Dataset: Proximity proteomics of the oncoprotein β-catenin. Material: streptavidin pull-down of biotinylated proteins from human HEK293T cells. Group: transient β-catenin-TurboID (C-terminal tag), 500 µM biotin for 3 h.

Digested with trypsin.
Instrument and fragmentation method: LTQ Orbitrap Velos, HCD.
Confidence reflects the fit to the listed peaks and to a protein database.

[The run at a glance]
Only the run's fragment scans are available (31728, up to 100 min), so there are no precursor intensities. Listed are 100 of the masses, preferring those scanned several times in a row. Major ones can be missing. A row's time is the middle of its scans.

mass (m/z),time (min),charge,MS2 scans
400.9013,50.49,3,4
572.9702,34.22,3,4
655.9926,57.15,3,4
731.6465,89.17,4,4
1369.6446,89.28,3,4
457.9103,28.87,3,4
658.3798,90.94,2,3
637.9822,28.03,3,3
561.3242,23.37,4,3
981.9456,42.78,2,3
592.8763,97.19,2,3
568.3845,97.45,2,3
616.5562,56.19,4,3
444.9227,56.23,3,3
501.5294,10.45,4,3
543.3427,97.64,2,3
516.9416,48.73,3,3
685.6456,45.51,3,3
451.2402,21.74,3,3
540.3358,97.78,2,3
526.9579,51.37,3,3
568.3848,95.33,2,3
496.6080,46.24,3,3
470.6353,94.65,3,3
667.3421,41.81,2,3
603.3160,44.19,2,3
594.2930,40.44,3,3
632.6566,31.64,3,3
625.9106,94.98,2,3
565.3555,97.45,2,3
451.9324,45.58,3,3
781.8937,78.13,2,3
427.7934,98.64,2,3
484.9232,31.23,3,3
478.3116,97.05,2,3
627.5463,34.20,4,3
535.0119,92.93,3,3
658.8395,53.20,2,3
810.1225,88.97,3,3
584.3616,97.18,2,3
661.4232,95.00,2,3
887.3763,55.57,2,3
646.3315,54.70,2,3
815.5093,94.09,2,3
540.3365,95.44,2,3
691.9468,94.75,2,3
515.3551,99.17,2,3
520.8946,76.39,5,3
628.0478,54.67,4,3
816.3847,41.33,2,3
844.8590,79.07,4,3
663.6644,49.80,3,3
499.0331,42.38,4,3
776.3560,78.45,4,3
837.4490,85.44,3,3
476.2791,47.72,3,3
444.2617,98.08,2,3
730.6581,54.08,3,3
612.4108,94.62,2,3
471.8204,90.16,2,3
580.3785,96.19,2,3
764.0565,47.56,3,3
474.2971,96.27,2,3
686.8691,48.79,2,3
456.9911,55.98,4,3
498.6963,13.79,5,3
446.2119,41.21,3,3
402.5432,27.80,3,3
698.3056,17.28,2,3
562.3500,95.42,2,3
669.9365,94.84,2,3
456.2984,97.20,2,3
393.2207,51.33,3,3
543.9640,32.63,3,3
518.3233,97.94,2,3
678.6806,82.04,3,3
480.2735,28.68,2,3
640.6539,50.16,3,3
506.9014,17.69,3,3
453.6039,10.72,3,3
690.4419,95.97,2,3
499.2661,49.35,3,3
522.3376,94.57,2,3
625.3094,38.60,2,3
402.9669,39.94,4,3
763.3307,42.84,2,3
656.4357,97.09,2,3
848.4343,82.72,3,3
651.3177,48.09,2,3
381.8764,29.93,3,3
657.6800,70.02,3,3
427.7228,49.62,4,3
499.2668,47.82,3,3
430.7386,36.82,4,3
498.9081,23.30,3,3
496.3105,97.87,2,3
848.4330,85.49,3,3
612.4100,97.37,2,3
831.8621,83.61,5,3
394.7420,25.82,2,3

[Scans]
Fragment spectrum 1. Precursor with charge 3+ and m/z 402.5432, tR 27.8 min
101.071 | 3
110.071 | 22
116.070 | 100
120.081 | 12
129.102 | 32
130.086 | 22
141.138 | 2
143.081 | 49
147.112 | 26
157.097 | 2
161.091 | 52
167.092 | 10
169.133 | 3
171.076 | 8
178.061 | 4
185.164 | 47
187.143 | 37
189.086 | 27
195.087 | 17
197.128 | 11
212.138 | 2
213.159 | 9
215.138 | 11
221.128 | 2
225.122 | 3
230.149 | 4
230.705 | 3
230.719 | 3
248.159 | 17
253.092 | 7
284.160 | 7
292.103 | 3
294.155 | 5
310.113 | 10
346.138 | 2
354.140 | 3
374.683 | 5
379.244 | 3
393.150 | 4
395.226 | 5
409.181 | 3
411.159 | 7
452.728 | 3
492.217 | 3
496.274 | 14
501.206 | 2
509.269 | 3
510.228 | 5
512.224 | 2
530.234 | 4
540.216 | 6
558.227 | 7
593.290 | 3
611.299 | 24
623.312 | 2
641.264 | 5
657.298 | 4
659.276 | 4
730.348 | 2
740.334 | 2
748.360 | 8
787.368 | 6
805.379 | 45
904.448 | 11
Candidate: STLVGHDTFTK [firm, 99%]
Source protein: Streptavidin (P22629, Streptomyces avidinii), a common contaminant
Labelled peaks: [(110.071, "H immonium"), (116.070, "y2-NH3(2+)"), (120.081, "F immonium"), (129.102, "y1-H2O"), (130.086, "y1-NH3"), (147.112, "y1"), (157.097, "internal VG"), (161.091, "a2"), (167.092, "internal GH-CO"), (171.076, "b2-H2O"), (185.164, "internal LV-CO"), (187.143, "internal TL-CO"), (189.086, "b2"), (195.087, "internal GH"), (197.128, "internal TL-H2O"), (213.159, "internal LV"), (215.138, "internal TL"), (230.149, "y2-H2O"), (248.159, "y2"), (253.092, "internal HD"), (284.160, "b3-H2O"), (294.155, "internal VGH"), (310.113, "internal GHD"), (354.140, "internal HDT"), (374.683, "y6(2+)"), (395.226, "y3"), (409.181, "internal VGHD"), (411.159, "internal GHDT"), (452.728, "y8(2+)"), (496.274, "y4"), (501.206, "internal HDTF"), (509.269, "y9(2+)"), (593.290, "y5-H2O"), (611.299, "y5"), (730.348, "y6-H2O"), (748.360, "y6"), (787.368, "y7-H2O"), (805.379, "y7"), (904.448, "y8")]

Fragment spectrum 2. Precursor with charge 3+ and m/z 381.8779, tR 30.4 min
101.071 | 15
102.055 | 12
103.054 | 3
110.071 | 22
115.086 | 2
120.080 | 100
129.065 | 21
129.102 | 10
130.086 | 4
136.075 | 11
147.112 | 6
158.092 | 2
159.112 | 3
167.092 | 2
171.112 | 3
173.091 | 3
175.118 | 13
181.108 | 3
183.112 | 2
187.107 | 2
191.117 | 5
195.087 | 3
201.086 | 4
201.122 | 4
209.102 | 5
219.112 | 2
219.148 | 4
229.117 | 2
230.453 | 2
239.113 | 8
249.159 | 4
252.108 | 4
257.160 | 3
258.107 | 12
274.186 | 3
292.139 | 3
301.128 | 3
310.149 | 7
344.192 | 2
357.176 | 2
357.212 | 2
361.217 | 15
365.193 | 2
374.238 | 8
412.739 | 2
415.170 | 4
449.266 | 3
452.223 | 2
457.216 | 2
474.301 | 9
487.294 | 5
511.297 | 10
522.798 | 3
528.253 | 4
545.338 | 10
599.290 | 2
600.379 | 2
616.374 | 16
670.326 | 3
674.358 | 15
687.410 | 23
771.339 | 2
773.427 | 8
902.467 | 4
Candidate: FATHAAALSVR [firm, 99%]
Source protein: Splicing factor, proline- and glutamine-rich (SFPQ, P23246)
Labelled peaks: [(110.071, "H immonium"), (120.080, "F immonium"), (158.092, "y1-NH3"), (159.112, "internal SV-CO"), (173.091, "internal AT"), (175.118, "y1"), (181.108, "internal HA-CO"), (183.112, "internal LS-H2O"), (187.107, "internal SV"), (191.117, "a2"), (201.122, "internal LS"), (209.102, "internal HA"), (219.112, "b2"), (239.113, "internal TH"), (257.160, "y2-NH3"), (274.186, "y2"), (292.139, "internal ATH-H2O"), (310.149, "internal ATH"), (344.192, "y3-NH3"), (361.217, "y3"), (412.739, "y8(2+)"), (457.216, "b4"), (474.301, "y4"), (528.253, "b5"), (545.338, "y5"), (599.290, "b6"), (616.374, "y6"), (670.326, "b7"), (687.410, "y7")]

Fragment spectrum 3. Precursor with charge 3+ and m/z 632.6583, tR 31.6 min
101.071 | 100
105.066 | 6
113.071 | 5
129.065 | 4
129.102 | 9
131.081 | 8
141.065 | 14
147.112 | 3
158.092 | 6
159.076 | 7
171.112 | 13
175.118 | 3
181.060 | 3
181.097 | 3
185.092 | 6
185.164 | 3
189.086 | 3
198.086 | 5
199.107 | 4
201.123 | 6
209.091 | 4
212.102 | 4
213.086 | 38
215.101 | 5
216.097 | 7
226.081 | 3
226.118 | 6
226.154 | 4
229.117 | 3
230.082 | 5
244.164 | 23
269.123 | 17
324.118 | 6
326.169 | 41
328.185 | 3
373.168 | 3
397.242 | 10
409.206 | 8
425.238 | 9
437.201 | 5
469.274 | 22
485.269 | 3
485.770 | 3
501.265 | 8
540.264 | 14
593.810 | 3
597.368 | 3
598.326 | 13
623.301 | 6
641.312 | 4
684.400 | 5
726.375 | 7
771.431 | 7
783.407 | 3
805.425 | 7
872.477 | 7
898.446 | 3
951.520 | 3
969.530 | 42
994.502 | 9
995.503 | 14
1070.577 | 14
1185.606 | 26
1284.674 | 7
Candidate: ASQPDLVDTPTSSKPQPK [firm, 99%]
Source protein: Proliferation marker protein Ki-67 (MKI67, P46013)
Labelled peaks: [(101.071, "Q immonium"), (129.102, "y1-H2O"), (131.081, "a2"), (141.065, "b2-H2O"), (147.112, "y1"), (159.076, "b2"), (226.154, "y2-H2O"), (244.164, "y2"), (269.123, "b3-H2O"), (326.169, "internal PDL"), (328.185, "internal DLV"), (373.168, "internal PTSS"), (425.238, "internal PDLV"), (469.274, "y4"), (485.269, "y9(2+)"), (501.265, "internal PTSSK"), (540.264, "internal PDLVD"), (597.368, "y5"), (641.312, "internal PDLVDT"), (684.400, "y6"), (771.431, "y7"), (805.425, "y15(2+)"), (872.477, "y8"), (951.520, "y9-H2O"), (969.530, "y9"), (1070.577, "y10"), (1185.606, "y11"), (1284.674, "y12")]

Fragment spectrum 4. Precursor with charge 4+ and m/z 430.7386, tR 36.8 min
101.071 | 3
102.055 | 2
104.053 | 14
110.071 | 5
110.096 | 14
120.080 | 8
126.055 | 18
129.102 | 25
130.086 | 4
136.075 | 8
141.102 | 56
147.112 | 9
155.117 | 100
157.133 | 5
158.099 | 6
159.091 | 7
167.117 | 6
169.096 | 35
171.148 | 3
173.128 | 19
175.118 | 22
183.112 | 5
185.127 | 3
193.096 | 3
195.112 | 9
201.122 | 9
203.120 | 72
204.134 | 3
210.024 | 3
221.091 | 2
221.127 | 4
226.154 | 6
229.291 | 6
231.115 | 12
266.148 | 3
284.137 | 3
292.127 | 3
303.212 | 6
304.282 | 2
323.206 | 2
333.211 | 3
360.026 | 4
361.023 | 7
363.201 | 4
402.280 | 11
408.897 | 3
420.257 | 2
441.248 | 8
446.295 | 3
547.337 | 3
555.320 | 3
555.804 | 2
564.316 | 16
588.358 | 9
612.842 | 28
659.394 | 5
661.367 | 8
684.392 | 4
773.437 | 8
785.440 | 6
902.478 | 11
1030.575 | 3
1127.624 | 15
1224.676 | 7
Candidate: VMPAPPPKENAWVKR [firm, 99%]
Source protein: Eukaryotic translation initiation factor 4B (EIF4B, P23588)
Labelled peaks: [(102.055, "E immonium"), (104.053, "M immonium"), (159.091, "W immonium"), (175.118, "y1"), (203.120, "a2"), (231.115, "b2"), (266.148, "internal PAP"), (303.212, "y2"), (323.206, "internal PPK"), (363.201, "internal PAPP"), (402.280, "y3"), (408.897, "y10(3+)"), (420.257, "internal PPPK"), (441.248, "y11(3+)"), (555.804, "y9-NH3(2+)"), (564.316, "y9(2+)"), (588.358, "y4"), (612.842, "y10(2+)"), (659.394, "y5"), (661.367, "y11(2+)"), (773.437, "y6"), (902.478, "y7"), (1030.575, "y8"), (1127.624, "y9"), (1224.676, "y10")]

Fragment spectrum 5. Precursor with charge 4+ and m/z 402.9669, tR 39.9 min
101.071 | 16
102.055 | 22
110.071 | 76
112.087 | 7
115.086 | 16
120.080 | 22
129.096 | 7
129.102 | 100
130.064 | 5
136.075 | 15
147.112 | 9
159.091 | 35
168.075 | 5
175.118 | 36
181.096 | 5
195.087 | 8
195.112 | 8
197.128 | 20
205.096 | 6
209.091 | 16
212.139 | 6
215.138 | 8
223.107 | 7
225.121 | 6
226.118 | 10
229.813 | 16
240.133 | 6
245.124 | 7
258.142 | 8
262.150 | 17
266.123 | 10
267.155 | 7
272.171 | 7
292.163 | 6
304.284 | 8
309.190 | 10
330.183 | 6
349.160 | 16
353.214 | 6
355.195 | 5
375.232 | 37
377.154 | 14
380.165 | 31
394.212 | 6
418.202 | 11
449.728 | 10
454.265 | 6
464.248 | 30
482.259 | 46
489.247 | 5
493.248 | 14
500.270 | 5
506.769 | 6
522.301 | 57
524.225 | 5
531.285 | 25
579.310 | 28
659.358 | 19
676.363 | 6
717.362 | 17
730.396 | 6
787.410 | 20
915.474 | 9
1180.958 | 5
Candidate: ELKEPPQGAHFLSR [firm, 99%]
Source protein: Dihydrofolate reductase (DHFR, P00374)
Labelled peaks: [(101.071, "Q immonium"), (102.055, "a1"), (110.071, "H immonium"), (112.087, "R-NH3 immonium"), (120.080, "F immonium"), (175.118, "y1"), (195.112, "internal PP"), (215.138, "a2"), (225.121, "b2-H2O"), (226.118, "internal PQ"), (240.133, "internal KE-H2O"), (245.124, "y2-NH3"), (258.142, "internal KE"), (262.150, "y2"), (266.123, "internal GAH"), (330.183, "y5(2+)"), (353.214, "b3-H2O"), (355.195, "internal KEP"), (375.232, "y3"), (394.212, "y7(2+)"), (449.728, "y8-NH3(2+)"), (482.259, "b4-H2O"), (500.270, "b4"), (506.769, "y9(2+)"), (522.301, "y4"), (579.310, "b5-H2O"), (659.358, "y5"), (676.363, "b6-H2O"), (730.396, "y6"), (787.410, "y7"), (915.474, "y8")]

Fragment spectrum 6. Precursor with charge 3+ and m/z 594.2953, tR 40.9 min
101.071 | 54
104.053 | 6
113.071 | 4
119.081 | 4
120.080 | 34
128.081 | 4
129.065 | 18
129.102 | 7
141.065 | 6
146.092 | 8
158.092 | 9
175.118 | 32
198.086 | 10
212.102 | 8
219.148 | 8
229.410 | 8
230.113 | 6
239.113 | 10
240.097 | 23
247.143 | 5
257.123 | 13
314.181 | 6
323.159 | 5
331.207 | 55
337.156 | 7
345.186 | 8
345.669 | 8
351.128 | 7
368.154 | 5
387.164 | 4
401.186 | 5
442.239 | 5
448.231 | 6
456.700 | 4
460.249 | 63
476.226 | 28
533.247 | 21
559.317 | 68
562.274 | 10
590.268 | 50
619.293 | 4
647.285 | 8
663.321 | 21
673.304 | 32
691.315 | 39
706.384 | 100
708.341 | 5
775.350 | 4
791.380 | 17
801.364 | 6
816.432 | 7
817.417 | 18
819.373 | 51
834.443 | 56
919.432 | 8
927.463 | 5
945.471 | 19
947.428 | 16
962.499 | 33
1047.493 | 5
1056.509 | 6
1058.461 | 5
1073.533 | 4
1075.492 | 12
Candidate: RTSMGGTQQQFVEGVR [firm, 99%]
Source protein: Catenin beta-1 (CTNNB1, P35222)
Labelled peaks: [(101.071, "Q immonium"), (104.053, "M immonium"), (120.080, "F immonium"), (158.092, "y1-NH3"), (175.118, "y1"), (212.102, "internal TQ-H2O"), (219.148, "internal FV-CO"), (230.113, "internal TQ"), (247.143, "internal FV"), (257.123, "internal QQ"), (314.181, "y3-NH3"), (331.207, "y3"), (337.156, "b7-H2O(2+)"), (345.186, "b3"), (401.186, "b8-H2O(2+)"), (442.239, "y4-H2O"), (448.231, "a4"), (460.249, "y4"), (476.226, "b4"), (533.247, "b5"), (559.317, "y5"), (562.274, "a6"), (590.268, "b6"), (663.321, "a7"), (673.304, "b7-H2O"), (691.315, "b7"), (706.384, "y6"), (791.380, "a8"), (801.364, "b8-H2O"), (816.432, "y7-H2O"), (817.417, "y7-NH3"), (819.373, "b8"), (834.443, "y7"), (919.432, "a9"), (945.471, "y8-NH3"), (947.428, "b9"), (962.499, "y8"), (1047.493, "a10"), (1058.461, "b10-NH3"), (1073.533, "y9-NH3"), (1075.492, "b10")]

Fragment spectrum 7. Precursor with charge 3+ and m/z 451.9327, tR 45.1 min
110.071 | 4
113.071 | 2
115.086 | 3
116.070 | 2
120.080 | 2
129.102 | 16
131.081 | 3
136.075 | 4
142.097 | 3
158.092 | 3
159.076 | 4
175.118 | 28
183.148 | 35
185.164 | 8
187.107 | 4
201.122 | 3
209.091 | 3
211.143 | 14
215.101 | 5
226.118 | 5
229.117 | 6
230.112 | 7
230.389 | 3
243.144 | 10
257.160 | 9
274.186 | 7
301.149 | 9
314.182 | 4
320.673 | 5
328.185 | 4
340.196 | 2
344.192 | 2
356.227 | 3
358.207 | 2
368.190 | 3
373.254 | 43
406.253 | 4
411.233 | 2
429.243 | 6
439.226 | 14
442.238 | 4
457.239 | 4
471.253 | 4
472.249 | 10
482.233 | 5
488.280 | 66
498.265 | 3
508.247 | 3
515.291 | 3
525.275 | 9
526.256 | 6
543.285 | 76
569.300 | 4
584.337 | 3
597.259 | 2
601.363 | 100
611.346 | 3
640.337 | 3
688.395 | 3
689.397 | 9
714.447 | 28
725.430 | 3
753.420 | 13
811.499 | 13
Candidate: NKTGAAPIIDVVR [firm, 98%]
Source protein: Large ribosomal subunit protein uL15 (RPL27A, P46776)
Labelled peaks: [(113.071, "b2-H2O(2+)"), (131.081, "internal TG-CO"), (158.092, "y1-NH3"), (159.076, "internal TG"), (175.118, "y1"), (183.148, "internal PI-CO"), (187.107, "internal DV-CO"), (201.122, "internal ID-CO"), (211.143, "internal PI"), (215.101, "internal DV"), (226.118, "b2-NH3"), (229.117, "internal ID"), (230.112, "internal TGA"), (243.144, "b2"), (257.160, "y2-NH3"), (274.186, "y2"), (301.149, "internal TGAA"), (320.673, "b7(2+)"), (328.185, "internal IDV"), (344.192, "b3"), (356.227, "y3-NH3"), (358.207, "internal KTGA"), (373.254, "y3"), (406.253, "y7(2+)"), (471.253, "y4-NH3"), (472.249, "b5"), (488.280, "y4"), (515.291, "a6"), (525.275, "b6-H2O"), (526.256, "b6-NH3"), (543.285, "b6"), (584.337, "y5-NH3"), (601.363, "y5"), (640.337, "b7"), (714.447, "y6"), (725.430, "a8"), (753.420, "b8"), (811.499, "y7")]

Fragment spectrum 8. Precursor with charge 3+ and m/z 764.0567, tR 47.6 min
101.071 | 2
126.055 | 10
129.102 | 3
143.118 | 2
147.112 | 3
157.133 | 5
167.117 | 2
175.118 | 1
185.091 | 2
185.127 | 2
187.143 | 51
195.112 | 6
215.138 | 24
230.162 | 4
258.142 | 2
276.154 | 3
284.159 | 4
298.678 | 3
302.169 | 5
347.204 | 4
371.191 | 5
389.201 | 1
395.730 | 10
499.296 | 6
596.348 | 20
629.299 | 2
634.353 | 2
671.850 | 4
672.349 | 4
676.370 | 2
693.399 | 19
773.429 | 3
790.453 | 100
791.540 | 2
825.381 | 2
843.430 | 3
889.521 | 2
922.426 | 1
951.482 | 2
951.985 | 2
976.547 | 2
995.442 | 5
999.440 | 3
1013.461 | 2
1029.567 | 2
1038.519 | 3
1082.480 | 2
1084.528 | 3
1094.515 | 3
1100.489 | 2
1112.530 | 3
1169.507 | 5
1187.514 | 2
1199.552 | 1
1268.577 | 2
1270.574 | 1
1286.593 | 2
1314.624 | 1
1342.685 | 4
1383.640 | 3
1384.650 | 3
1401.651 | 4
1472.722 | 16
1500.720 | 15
Candidate: TLSSPSNRPSGETSVPPPPAVGR [good, 90%]
Source protein: Ataxin-2-like protein (ATXN2L, Q8WWM7)
Labelled peaks: [(167.117, "internal PP-CO"), (175.118, "y1"), (185.091, "internal SP"), (187.143, "a2"), (195.112, "internal PP"), (215.138, "b2"), (284.159, "b3-H2O"), (298.678, "y6(2+)"), (302.169, "b3"), (347.204, "y7(2+)"), (371.191, "b4-H2O"), (389.201, "b4"), (395.730, "y8(2+)"), (499.296, "y5"), (596.348, "y6"), (676.370, "y7-NH3"), (693.399, "y7"), (773.429, "y8-NH3"), (790.453, "y8"), (843.430, "b8"), (889.521, "y9"), (951.482, "y19(2+)"), (951.985, "y19(2+) iso1"), (976.547, "y10"), (1038.519, "y21(2+)"), (1084.528, "b11"), (1314.624, "b13"), (1383.640, "b14-H2O"), (1384.650, "b14-H2O iso1"), (1401.651, "b14"), (1472.722, "a15"), (1500.720, "b15")]

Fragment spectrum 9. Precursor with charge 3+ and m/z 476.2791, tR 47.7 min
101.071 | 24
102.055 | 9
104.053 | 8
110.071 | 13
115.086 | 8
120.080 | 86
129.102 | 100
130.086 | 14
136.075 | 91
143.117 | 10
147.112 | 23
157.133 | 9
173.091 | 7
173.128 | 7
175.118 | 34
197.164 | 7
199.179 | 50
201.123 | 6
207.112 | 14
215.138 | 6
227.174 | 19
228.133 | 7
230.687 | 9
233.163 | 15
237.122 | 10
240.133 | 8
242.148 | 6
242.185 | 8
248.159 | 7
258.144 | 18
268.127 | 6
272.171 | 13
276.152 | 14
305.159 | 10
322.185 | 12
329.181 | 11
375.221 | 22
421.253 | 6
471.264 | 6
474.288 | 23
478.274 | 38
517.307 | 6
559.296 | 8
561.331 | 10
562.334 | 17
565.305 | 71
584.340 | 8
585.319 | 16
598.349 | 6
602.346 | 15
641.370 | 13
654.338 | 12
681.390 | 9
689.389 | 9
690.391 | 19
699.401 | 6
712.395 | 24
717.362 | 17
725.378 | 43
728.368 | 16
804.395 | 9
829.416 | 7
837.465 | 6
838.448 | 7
Candidate: KILQDGGLQVVEK [firm, 99%]
Source protein: D-3-phosphoglycerate dehydrogenase (PHGDH, O43175)
Labelled peaks: [(101.071, "Q immonium"), (102.055, "E immonium"), (129.102, "y1-H2O"), (130.086, "y1-NH3"), (147.112, "y1"), (233.163, "b4-H2O(2+)"), (242.185, "b2"), (258.144, "y2-H2O"), (276.152, "y2"), (375.221, "y3"), (474.288, "y4"), (584.340, "y5-H2O"), (585.319, "y5-NH3"), (598.349, "b5"), (602.346, "y5"), (712.395, "b7")]

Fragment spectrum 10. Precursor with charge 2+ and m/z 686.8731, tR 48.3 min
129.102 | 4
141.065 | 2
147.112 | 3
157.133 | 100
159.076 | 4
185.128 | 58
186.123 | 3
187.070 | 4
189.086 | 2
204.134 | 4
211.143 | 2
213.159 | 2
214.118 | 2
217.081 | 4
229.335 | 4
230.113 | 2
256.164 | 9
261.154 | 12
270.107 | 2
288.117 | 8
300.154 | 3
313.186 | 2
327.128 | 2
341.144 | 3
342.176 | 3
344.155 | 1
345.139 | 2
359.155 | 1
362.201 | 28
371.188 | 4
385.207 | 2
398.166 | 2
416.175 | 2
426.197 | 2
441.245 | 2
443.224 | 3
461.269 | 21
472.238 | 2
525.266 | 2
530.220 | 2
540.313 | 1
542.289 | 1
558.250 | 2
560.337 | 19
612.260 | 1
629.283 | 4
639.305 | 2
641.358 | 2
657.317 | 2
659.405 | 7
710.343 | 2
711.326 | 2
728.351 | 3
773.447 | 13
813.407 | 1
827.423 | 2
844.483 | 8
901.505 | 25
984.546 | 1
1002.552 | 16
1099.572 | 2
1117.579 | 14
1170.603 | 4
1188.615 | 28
Candidate: AIADTGANVVVTGGK [firm, 99%]
Source protein: T-complex protein 1 subunit theta (CCT8, P50990)
Labelled peaks: [(129.102, "y1-H2O"), (141.065, "internal TG-H2O"), (147.112, "y1"), (157.133, "a2"), (159.076, "internal TG"), (185.128, "b2"), (186.123, "y2-H2O"), (187.070, "internal AD"), (189.086, "internal DT-CO"), (204.134, "y2"), (214.118, "internal NV"), (217.081, "internal DT"), (230.113, "internal TGA"), (256.164, "b3"), (261.154, "y3"), (270.107, "internal ADT-H2O"), (288.117, "internal ADT"), (300.154, "internal IAD"), (313.186, "internal NVV"), (342.176, "internal GANV"), (344.155, "internal TGAN"), (345.139, "internal ADTG"), (362.201, "y4"), (371.188, "b4"), (461.269, "y5"), (472.238, "b5"), (560.337, "y6"), (659.405, "y7"), (773.447, "y8"), (813.407, "b9"), (844.483, "y9"), (901.505, "y10"), (984.546, "y11-H2O"), (1002.552, "y11"), (1099.572, "y12-H2O"), (1117.579, "y12"), (1170.603, "y13-H2O"), (1188.615, "y13")]

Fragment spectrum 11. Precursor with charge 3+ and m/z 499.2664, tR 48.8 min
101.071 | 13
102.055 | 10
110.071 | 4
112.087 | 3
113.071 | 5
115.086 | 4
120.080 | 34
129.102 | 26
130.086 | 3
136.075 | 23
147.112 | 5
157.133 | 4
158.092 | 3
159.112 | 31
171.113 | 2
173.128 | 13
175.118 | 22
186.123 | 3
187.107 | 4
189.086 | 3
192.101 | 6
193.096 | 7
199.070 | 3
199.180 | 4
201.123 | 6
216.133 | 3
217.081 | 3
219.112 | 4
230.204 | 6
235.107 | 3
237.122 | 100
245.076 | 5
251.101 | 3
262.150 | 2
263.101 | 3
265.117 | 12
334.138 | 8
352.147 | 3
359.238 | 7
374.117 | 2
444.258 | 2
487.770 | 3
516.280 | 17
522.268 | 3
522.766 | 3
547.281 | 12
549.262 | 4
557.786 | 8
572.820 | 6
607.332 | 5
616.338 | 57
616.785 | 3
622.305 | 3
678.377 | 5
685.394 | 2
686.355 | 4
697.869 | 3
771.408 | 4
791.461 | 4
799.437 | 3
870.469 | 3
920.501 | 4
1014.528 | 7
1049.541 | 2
Candidate: TYSLGSALRPSTSR [firm, 99%]
Source protein: Vimentin (VIM, P08670)
Labelled peaks: [(112.087, "R-NH3 immonium"), (136.075, "Y immonium"), (158.092, "y1-NH3"), (171.113, "internal LG"), (173.128, "internal SL-CO"), (175.118, "y1"), (189.086, "internal ST"), (201.123, "internal SL"), (237.122, "a2"), (251.101, "internal YS"), (262.150, "y2"), (265.117, "b2"), (334.138, "b3-H2O"), (352.147, "b3"), (444.258, "y8(2+)"), (487.770, "y9(2+)"), (516.280, "y10(2+)"), (547.281, "y5"), (572.820, "y11(2+)"), (607.332, "y12-H2O(2+)"), (616.338, "y12(2+)"), (686.355, "y6-NH3"), (697.869, "y13(2+)"), (799.437, "y7-NH3"), (870.469, "y8-NH3"), (1014.528, "y10-NH3")]

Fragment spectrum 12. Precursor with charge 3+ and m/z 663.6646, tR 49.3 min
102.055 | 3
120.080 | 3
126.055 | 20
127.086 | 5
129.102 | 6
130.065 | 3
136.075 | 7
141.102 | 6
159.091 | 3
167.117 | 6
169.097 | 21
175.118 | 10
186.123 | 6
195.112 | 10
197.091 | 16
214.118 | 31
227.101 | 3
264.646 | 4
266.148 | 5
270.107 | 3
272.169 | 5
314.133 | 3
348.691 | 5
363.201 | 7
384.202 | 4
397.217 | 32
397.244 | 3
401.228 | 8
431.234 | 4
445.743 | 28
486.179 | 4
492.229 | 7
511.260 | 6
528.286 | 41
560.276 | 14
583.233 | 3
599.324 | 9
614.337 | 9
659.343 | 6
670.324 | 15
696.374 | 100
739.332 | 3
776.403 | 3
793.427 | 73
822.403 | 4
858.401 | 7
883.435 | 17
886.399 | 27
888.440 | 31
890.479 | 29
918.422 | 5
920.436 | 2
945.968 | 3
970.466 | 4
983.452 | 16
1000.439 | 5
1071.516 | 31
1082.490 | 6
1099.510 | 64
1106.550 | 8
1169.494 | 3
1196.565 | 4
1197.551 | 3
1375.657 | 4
Candidate: VNPFRPGDSEPPPAPGAQR [firm, 99%]
Source protein: Zyxin (ZYX, Q15942)
Labelled peaks: [(102.055, "E immonium"), (120.080, "F immonium"), (141.102, "internal PA-CO"), (167.117, "internal PP-CO"), (169.097, "internal PA"), (175.118, "y1"), (186.123, "a2"), (195.112, "internal PP"), (197.091, "b2-NH3"), (214.118, "b2"), (227.101, "internal EP"), (264.646, "y5(2+)"), (266.148, "internal PPA"), (270.107, "internal PGD"), (314.133, "internal SEP"), (348.691, "y7(2+)"), (363.201, "internal PPPA"), (397.217, "y8(2+)"), (401.228, "internal PFR"), (431.234, "y4"), (445.743, "y9(2+)"), (486.179, "internal PGDSE"), (511.260, "y5-NH3"), (528.286, "y5"), (560.276, "y16(3+)"), (583.233, "internal PGDSEP"), (599.324, "y6"), (614.337, "b5"), (670.324, "internal PFRPGD"), (696.374, "y7"), (776.403, "y8-NH3"), (793.427, "y8"), (883.435, "b8"), (888.440, "y17(2+)"), (890.479, "y9"), (970.466, "b9"), (1071.516, "a10"), (1082.490, "b10-NH3"), (1099.510, "b10"), (1106.550, "y11"), (1196.565, "b11"), (1197.551, "b11 iso1"), (1375.657, "y14")]

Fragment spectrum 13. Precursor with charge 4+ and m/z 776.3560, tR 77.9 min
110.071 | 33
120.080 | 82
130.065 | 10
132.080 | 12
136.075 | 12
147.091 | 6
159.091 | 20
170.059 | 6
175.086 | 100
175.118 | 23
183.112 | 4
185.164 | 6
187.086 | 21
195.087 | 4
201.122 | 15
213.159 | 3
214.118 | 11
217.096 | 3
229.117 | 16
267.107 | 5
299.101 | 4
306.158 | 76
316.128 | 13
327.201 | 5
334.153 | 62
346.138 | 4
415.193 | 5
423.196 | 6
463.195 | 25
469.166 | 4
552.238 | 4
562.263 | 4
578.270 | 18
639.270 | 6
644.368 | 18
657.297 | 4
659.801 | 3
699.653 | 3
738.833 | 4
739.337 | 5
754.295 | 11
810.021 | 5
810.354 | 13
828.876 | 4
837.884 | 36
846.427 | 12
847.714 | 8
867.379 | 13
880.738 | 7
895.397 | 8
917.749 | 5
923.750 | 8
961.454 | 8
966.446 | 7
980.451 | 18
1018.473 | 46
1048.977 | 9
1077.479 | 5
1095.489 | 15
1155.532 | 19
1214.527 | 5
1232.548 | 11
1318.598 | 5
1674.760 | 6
Candidate: FWEVISDEHGIDPTGTYHGDSDLQLDR [firm, 99%]
Source protein: Tubulin beta chain (TUBB, P07437)
Labelled peaks: [(110.071, "H immonium"), (120.080, "F immonium"), (136.075, "Y immonium"), (159.091, "W immonium"), (175.118, "y1"), (183.112, "internal IS-H2O"), (185.164, "internal VI-CO"), (195.087, "internal HG"), (201.122, "internal IS"), (213.159, "internal VI"), (229.117, "internal EV"), (267.107, "internal EH"), (306.158, "a2"), (316.128, "internal WE"), (334.153, "b2"), (415.193, "internal WEV"), (423.196, "internal HGID"), (463.195, "b3"), (469.166, "internal SDEH"), (562.263, "b4"), (578.270, "y10(2+)"), (644.368, "y5"), (657.297, "internal PTGTYH"), (659.801, "y11(2+)"), (699.653, "y19(3+)"), (738.833, "y13(2+)"), (739.337, "y13(2+) iso1"), (810.021, "y22(3+)"), (810.354, "y22(3+) iso1"), (828.876, "y15-H2O(2+)"), (837.884, "y15(2+)"), (846.427, "y7"), (847.714, "y23(3+)"), (880.738, "y24(3+)"), (895.397, "y16(2+)"), (923.750, "y25(3+)"), (961.454, "y8"), (980.451, "y18(2+)"), (1018.473, "y9"), (1048.977, "y19(2+)"), (1155.532, "y10"), (1214.527, "y22(2+)"), (1318.598, "y11"), (1674.760, "y15")]

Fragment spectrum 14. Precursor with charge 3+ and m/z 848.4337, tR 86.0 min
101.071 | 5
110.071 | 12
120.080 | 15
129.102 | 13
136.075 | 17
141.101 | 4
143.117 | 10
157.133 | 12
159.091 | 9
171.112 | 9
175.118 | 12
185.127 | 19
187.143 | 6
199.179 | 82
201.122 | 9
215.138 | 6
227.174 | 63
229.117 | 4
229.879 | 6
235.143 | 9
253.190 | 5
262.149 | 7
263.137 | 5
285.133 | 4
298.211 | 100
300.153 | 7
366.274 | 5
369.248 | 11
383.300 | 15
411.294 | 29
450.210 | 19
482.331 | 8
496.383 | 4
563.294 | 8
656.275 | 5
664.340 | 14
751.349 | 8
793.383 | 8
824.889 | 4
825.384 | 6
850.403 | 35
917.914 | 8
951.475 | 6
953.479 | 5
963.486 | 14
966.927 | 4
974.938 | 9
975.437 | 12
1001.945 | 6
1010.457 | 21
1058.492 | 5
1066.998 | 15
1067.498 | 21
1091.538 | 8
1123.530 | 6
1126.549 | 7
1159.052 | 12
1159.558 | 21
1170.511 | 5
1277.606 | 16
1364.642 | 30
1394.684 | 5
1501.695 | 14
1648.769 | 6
Candidate: LIALLANGEFHSGEQLGETLGMSR [firm, 99%]
Source protein: Bifunctional ligase/repressor BirA (birA, P06709, Escherichia coli), a common contaminant
Labelled peaks: [(101.071, "Q immonium"), (110.071, "H immonium"), (120.080, "F immonium"), (143.117, "internal LG-CO"), (157.133, "internal IA-CO"), (171.112, "internal LG"), (175.118, "y1"), (185.127, "internal IA"), (187.143, "internal TL-CO"), (199.179, "a2"), (215.138, "internal TL"), (227.174, "b2"), (262.149, "y2"), (285.133, "internal FH"), (298.211, "b3"), (300.153, "internal LGE"), (369.248, "internal ALLA"), (383.300, "a4"), (411.294, "b4"), (450.210, "y4"), (563.294, "y5"), (664.340, "y6"), (751.349, "y14(2+)"), (793.383, "y7"), (824.889, "y15(2+)"), (825.384, "y15(2+) iso1"), (850.403, "y8"), (917.914, "y17(2+)"), (963.486, "y9"), (974.938, "y18(2+)"), (975.437, "y18(2+) iso1"), (1001.945, "y19-NH3(2+)"), (1010.457, "y19(2+)"), (1058.492, "y20-NH3(2+)"), (1066.998, "y20(2+)"), (1067.498, "y20(2+) iso1"), (1091.538, "y10"), (1123.530, "y21(2+)"), (1159.052, "y22(2+)"), (1159.558, "y22(2+) iso1"), (1277.606, "y12"), (1364.642, "y13"), (1501.695, "y14"), (1648.769, "y15")]

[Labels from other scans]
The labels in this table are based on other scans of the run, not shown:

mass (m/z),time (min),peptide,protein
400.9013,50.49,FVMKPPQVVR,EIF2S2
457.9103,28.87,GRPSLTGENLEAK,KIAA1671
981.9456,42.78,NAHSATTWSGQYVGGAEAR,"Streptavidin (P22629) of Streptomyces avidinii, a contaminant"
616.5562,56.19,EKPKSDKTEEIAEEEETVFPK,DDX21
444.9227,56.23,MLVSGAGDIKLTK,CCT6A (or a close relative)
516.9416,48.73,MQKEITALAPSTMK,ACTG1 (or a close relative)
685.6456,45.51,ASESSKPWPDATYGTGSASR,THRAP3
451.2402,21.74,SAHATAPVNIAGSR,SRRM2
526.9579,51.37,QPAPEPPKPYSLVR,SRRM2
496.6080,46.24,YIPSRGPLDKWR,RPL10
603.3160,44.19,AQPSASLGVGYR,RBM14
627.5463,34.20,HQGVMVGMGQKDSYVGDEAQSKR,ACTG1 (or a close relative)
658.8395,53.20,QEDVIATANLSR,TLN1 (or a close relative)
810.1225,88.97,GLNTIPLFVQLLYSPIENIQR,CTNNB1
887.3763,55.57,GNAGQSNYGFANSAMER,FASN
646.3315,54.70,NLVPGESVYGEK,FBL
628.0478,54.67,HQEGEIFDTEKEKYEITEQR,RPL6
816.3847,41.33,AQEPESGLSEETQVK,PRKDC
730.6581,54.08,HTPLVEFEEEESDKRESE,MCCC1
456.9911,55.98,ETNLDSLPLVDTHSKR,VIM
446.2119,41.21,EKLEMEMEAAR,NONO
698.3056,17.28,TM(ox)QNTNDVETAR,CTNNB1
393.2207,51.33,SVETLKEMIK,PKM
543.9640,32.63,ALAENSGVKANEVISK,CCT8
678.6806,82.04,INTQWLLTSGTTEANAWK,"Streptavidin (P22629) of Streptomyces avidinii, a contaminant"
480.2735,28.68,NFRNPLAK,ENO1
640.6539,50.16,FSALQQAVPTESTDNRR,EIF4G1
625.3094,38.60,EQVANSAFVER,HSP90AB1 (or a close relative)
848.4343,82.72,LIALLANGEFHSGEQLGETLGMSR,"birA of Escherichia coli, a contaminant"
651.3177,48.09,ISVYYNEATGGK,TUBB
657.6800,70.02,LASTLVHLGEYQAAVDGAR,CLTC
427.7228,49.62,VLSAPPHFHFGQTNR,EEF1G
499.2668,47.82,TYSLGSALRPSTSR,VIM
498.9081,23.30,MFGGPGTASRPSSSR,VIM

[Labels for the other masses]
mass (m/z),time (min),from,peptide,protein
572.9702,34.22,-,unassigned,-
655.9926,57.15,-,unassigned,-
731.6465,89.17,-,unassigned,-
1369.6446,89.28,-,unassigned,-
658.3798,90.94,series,"probably a PEG-type polymer or detergent, one of a series with steps of C2H4O",-
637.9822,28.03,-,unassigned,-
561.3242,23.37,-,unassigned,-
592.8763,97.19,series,"probably a PEG-type polymer or detergent, one of a series with steps of C2H4O",-
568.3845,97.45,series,"probably a PEG-type polymer or detergent, one of a series with steps of C2H4O",-
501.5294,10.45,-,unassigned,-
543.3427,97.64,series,"probably a PEG-type polymer or detergent, one of a series with steps of C2H4O",-
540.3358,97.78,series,"probably a PEG-type polymer or detergent, one of a series with steps of C2H4O",-
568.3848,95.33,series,"probably a PEG-type polymer or detergent, one of a series with steps of C2H4O",-
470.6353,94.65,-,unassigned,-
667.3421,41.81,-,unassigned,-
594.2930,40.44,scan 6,RTSMGGTQQQFVEGVR,CTNNB1
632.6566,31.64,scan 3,ASQPDLVDTPTSSKPQPK,MKI67
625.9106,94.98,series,"probably a PEG-type polymer or detergent, one of a series with steps of C2H4O",-
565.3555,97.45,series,"probably a PEG-type polymer or detergent, one of a series with steps of C2H4O",-
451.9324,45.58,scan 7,NKTGAAPIIDVVR,RPL27A
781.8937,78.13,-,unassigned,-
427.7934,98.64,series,"probably a PEG-type polymer or detergent, one of a series with steps of C2H4O",-
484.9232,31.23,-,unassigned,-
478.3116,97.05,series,"probably a PEG-type polymer or detergent, one of a series with steps of C2H4O",-
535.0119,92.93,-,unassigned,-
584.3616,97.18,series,"probably a PEG-type polymer or detergent, one of a series with steps of C2H4O",-
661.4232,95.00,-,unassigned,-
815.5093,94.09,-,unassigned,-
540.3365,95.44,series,"probably a PEG-type polymer or detergent, one of a series with steps of C2H4O",-
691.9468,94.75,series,"probably a PEG-type polymer or detergent, one of a series with steps of C2H4O",-
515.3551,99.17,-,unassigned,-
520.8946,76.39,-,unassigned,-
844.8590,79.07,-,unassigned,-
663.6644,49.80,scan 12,VNPFRPGDSEPPPAPGAQR,ZYX
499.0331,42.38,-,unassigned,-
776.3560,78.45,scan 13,FWEVISDEHGIDPTGTYHGDSDLQLDR,TUBB
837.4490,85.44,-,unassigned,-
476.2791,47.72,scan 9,KILQDGGLQVVEK,PHGDH
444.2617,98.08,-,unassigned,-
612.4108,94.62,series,"probably a PEG-type polymer or detergent, one of a series with steps of C2H4O",-
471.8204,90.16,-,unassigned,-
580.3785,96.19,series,"probably a PEG-type polymer or detergent, one of a series with steps of C2H4O",-
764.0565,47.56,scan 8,TLSSPSNRPSGETSVPPPPAVGR,ATXN2L
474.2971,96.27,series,"probably a PEG-type polymer or detergent, one of a series with steps of C2H4O",-
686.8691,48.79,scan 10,AIADTGANVVVTGGK,CCT8
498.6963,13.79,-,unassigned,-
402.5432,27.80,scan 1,STLVGHDTFTK,"Streptavidin (P22629) of Streptomyces avidinii, a contaminant"
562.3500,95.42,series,"probably a PEG-type polymer or detergent, one of a series with steps of C2H4O",-
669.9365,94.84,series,"probably a PEG-type polymer or detergent, one of a series with steps of C2H4O",-
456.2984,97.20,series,"probably a PEG-type polymer or detergent, one of a series with steps of C2H4O",-
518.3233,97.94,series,"probably a PEG-type polymer or detergent, one of a series with steps of C2H4O",-
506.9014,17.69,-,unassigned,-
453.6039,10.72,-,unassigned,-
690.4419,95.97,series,"probably a PEG-type polymer or detergent, one of a series with steps of C2H4O",-
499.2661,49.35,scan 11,TYSLGSALRPSTSR,VIM
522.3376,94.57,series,"probably a PEG-type polymer or detergent, one of a series with steps of C2H4O",-
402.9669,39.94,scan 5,ELKEPPQGAHFLSR,DHFR
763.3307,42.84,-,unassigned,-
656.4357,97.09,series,"probably a PEG-type polymer or detergent, one of a series with steps of C2H4O",-
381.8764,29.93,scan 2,FATHAAALSVR,SFPQ
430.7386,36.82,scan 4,VMPAPPPKENAWVKR,EIF4B
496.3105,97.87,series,"probably a PEG-type polymer or detergent, one of a series with steps of C2H4O",-
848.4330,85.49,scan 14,LIALLANGEFHSGEQLGETLGMSR,"birA of Escherichia coli, a contaminant"
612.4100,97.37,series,"probably a PEG-type polymer or detergent, one of a series with steps of C2H4O",-
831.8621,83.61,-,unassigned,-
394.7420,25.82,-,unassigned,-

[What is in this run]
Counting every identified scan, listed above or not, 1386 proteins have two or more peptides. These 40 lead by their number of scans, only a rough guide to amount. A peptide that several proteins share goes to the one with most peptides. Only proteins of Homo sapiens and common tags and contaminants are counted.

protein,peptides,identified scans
"Vimentin (VIM, P08670)",62,138
"Catenin beta-1 (CTNNB1, P35222)",40,111
"Proliferation marker protein Ki-67 (MKI67, P46013)",82,95
"Serine/arginine repetitive matrix protein 2 (SRRM2, Q9UQ35)",65,92
"Heat shock 70 kDa protein 1A (HSPA1A, P0DMV8)",50,81
"Neuroblast differentiation-associated protein AHNAK (AHNAK, Q09666)",74,79
"Non-POU domain-containing octamer-binding protein (NONO, Q15233)",40,74
"Fatty acid synthase (FASN, P49327)",55,66
"Pyruvate kinase PKM (PKM, P14618)",40,64
"Heterogeneous nuclear ribonucleoprotein M (HNRNPM, P52272)",41,63
"T-complex protein 1 subunit theta (CCT8, P50990)",40,62
"Catenin delta-1 (CTNND1, O60716)",43,60
"Alpha-enolase (ENO1, P06733)",32,60
"Talin-1 (TLN1, Q9Y490)",49,59
"Bifunctional glutamate/proline--tRNA ligase (EPRS1, P07814)",44,55
"Pyruvate carboxylase, mitochondrial (PC, P11498)",38,52
"Afadin (AFDN, P55196)",40,50
"Protein scribble homolog (SCRIB, Q14160)",39,50
"Heat shock cognate 71 kDa protein (HSPA8, P11142)",28,50
"Actin, cytoplasmic 2 (ACTG1, P63261) (or a close relative)",22,50
"E3 SUMO-protein ligase RanBP2 (RANBP2, P49792)",45,49
"Heat shock protein HSP 90-beta (HSP90AB1, P08238)",33,47
"Elongation factor 1-alpha 1 (EEF1A1, P68104) (or a close relative)",22,47
"Eukaryotic translation initiation factor 4 gamma 1 (EIF4G1, Q04637)",34,46
"Poly [ADP-ribose] polymerase 1 (PARP1, P09874)",33,46
"Tubulin beta-4B chain (TUBB4B, P68371)",24,46
"Nucleolar RNA helicase 2 (DDX21, Q9NR30)",35,44
"Tubulin alpha-1B chain (TUBA1B, P68363) (or a close relative)",19,44
"Probable ATP-dependent RNA helicase DDX5 (DDX5, P17844)",38,43
"ATP synthase F(1) complex subunit alpha, mitochondrial (ATP5F1A, P25705)",32,43
"Spectrin beta chain, non-erythrocytic 1 (SPTBN1, Q01082)",36,42
"Splicing factor 3B subunit 1 (SF3B1, O75533)",31,42
"ATP-dependent RNA helicase A (DHX9, Q08211)",32,40
"Catenin alpha-1 (CTNNA1, P35221)",26,40
"Streptavidin (P22629, Streptomyces avidinii), a common contaminant",8,40
"Mediator of DNA damage checkpoint protein 1 (MDC1, Q14676)",34,39
"Cytoplasmic dynein 1 heavy chain 1 (DYNC1H1, Q14204)",36,38
"Chromodomain-helicase-DNA-binding protein 4 (CHD4, Q14839)",34,38
"Nuclear mitotic apparatus protein 1 (NUMA1, Q14980)",35,37
"C-1-tetrahydrofolate synthase, cytoplasmic (MTHFD1, P11586)",31,37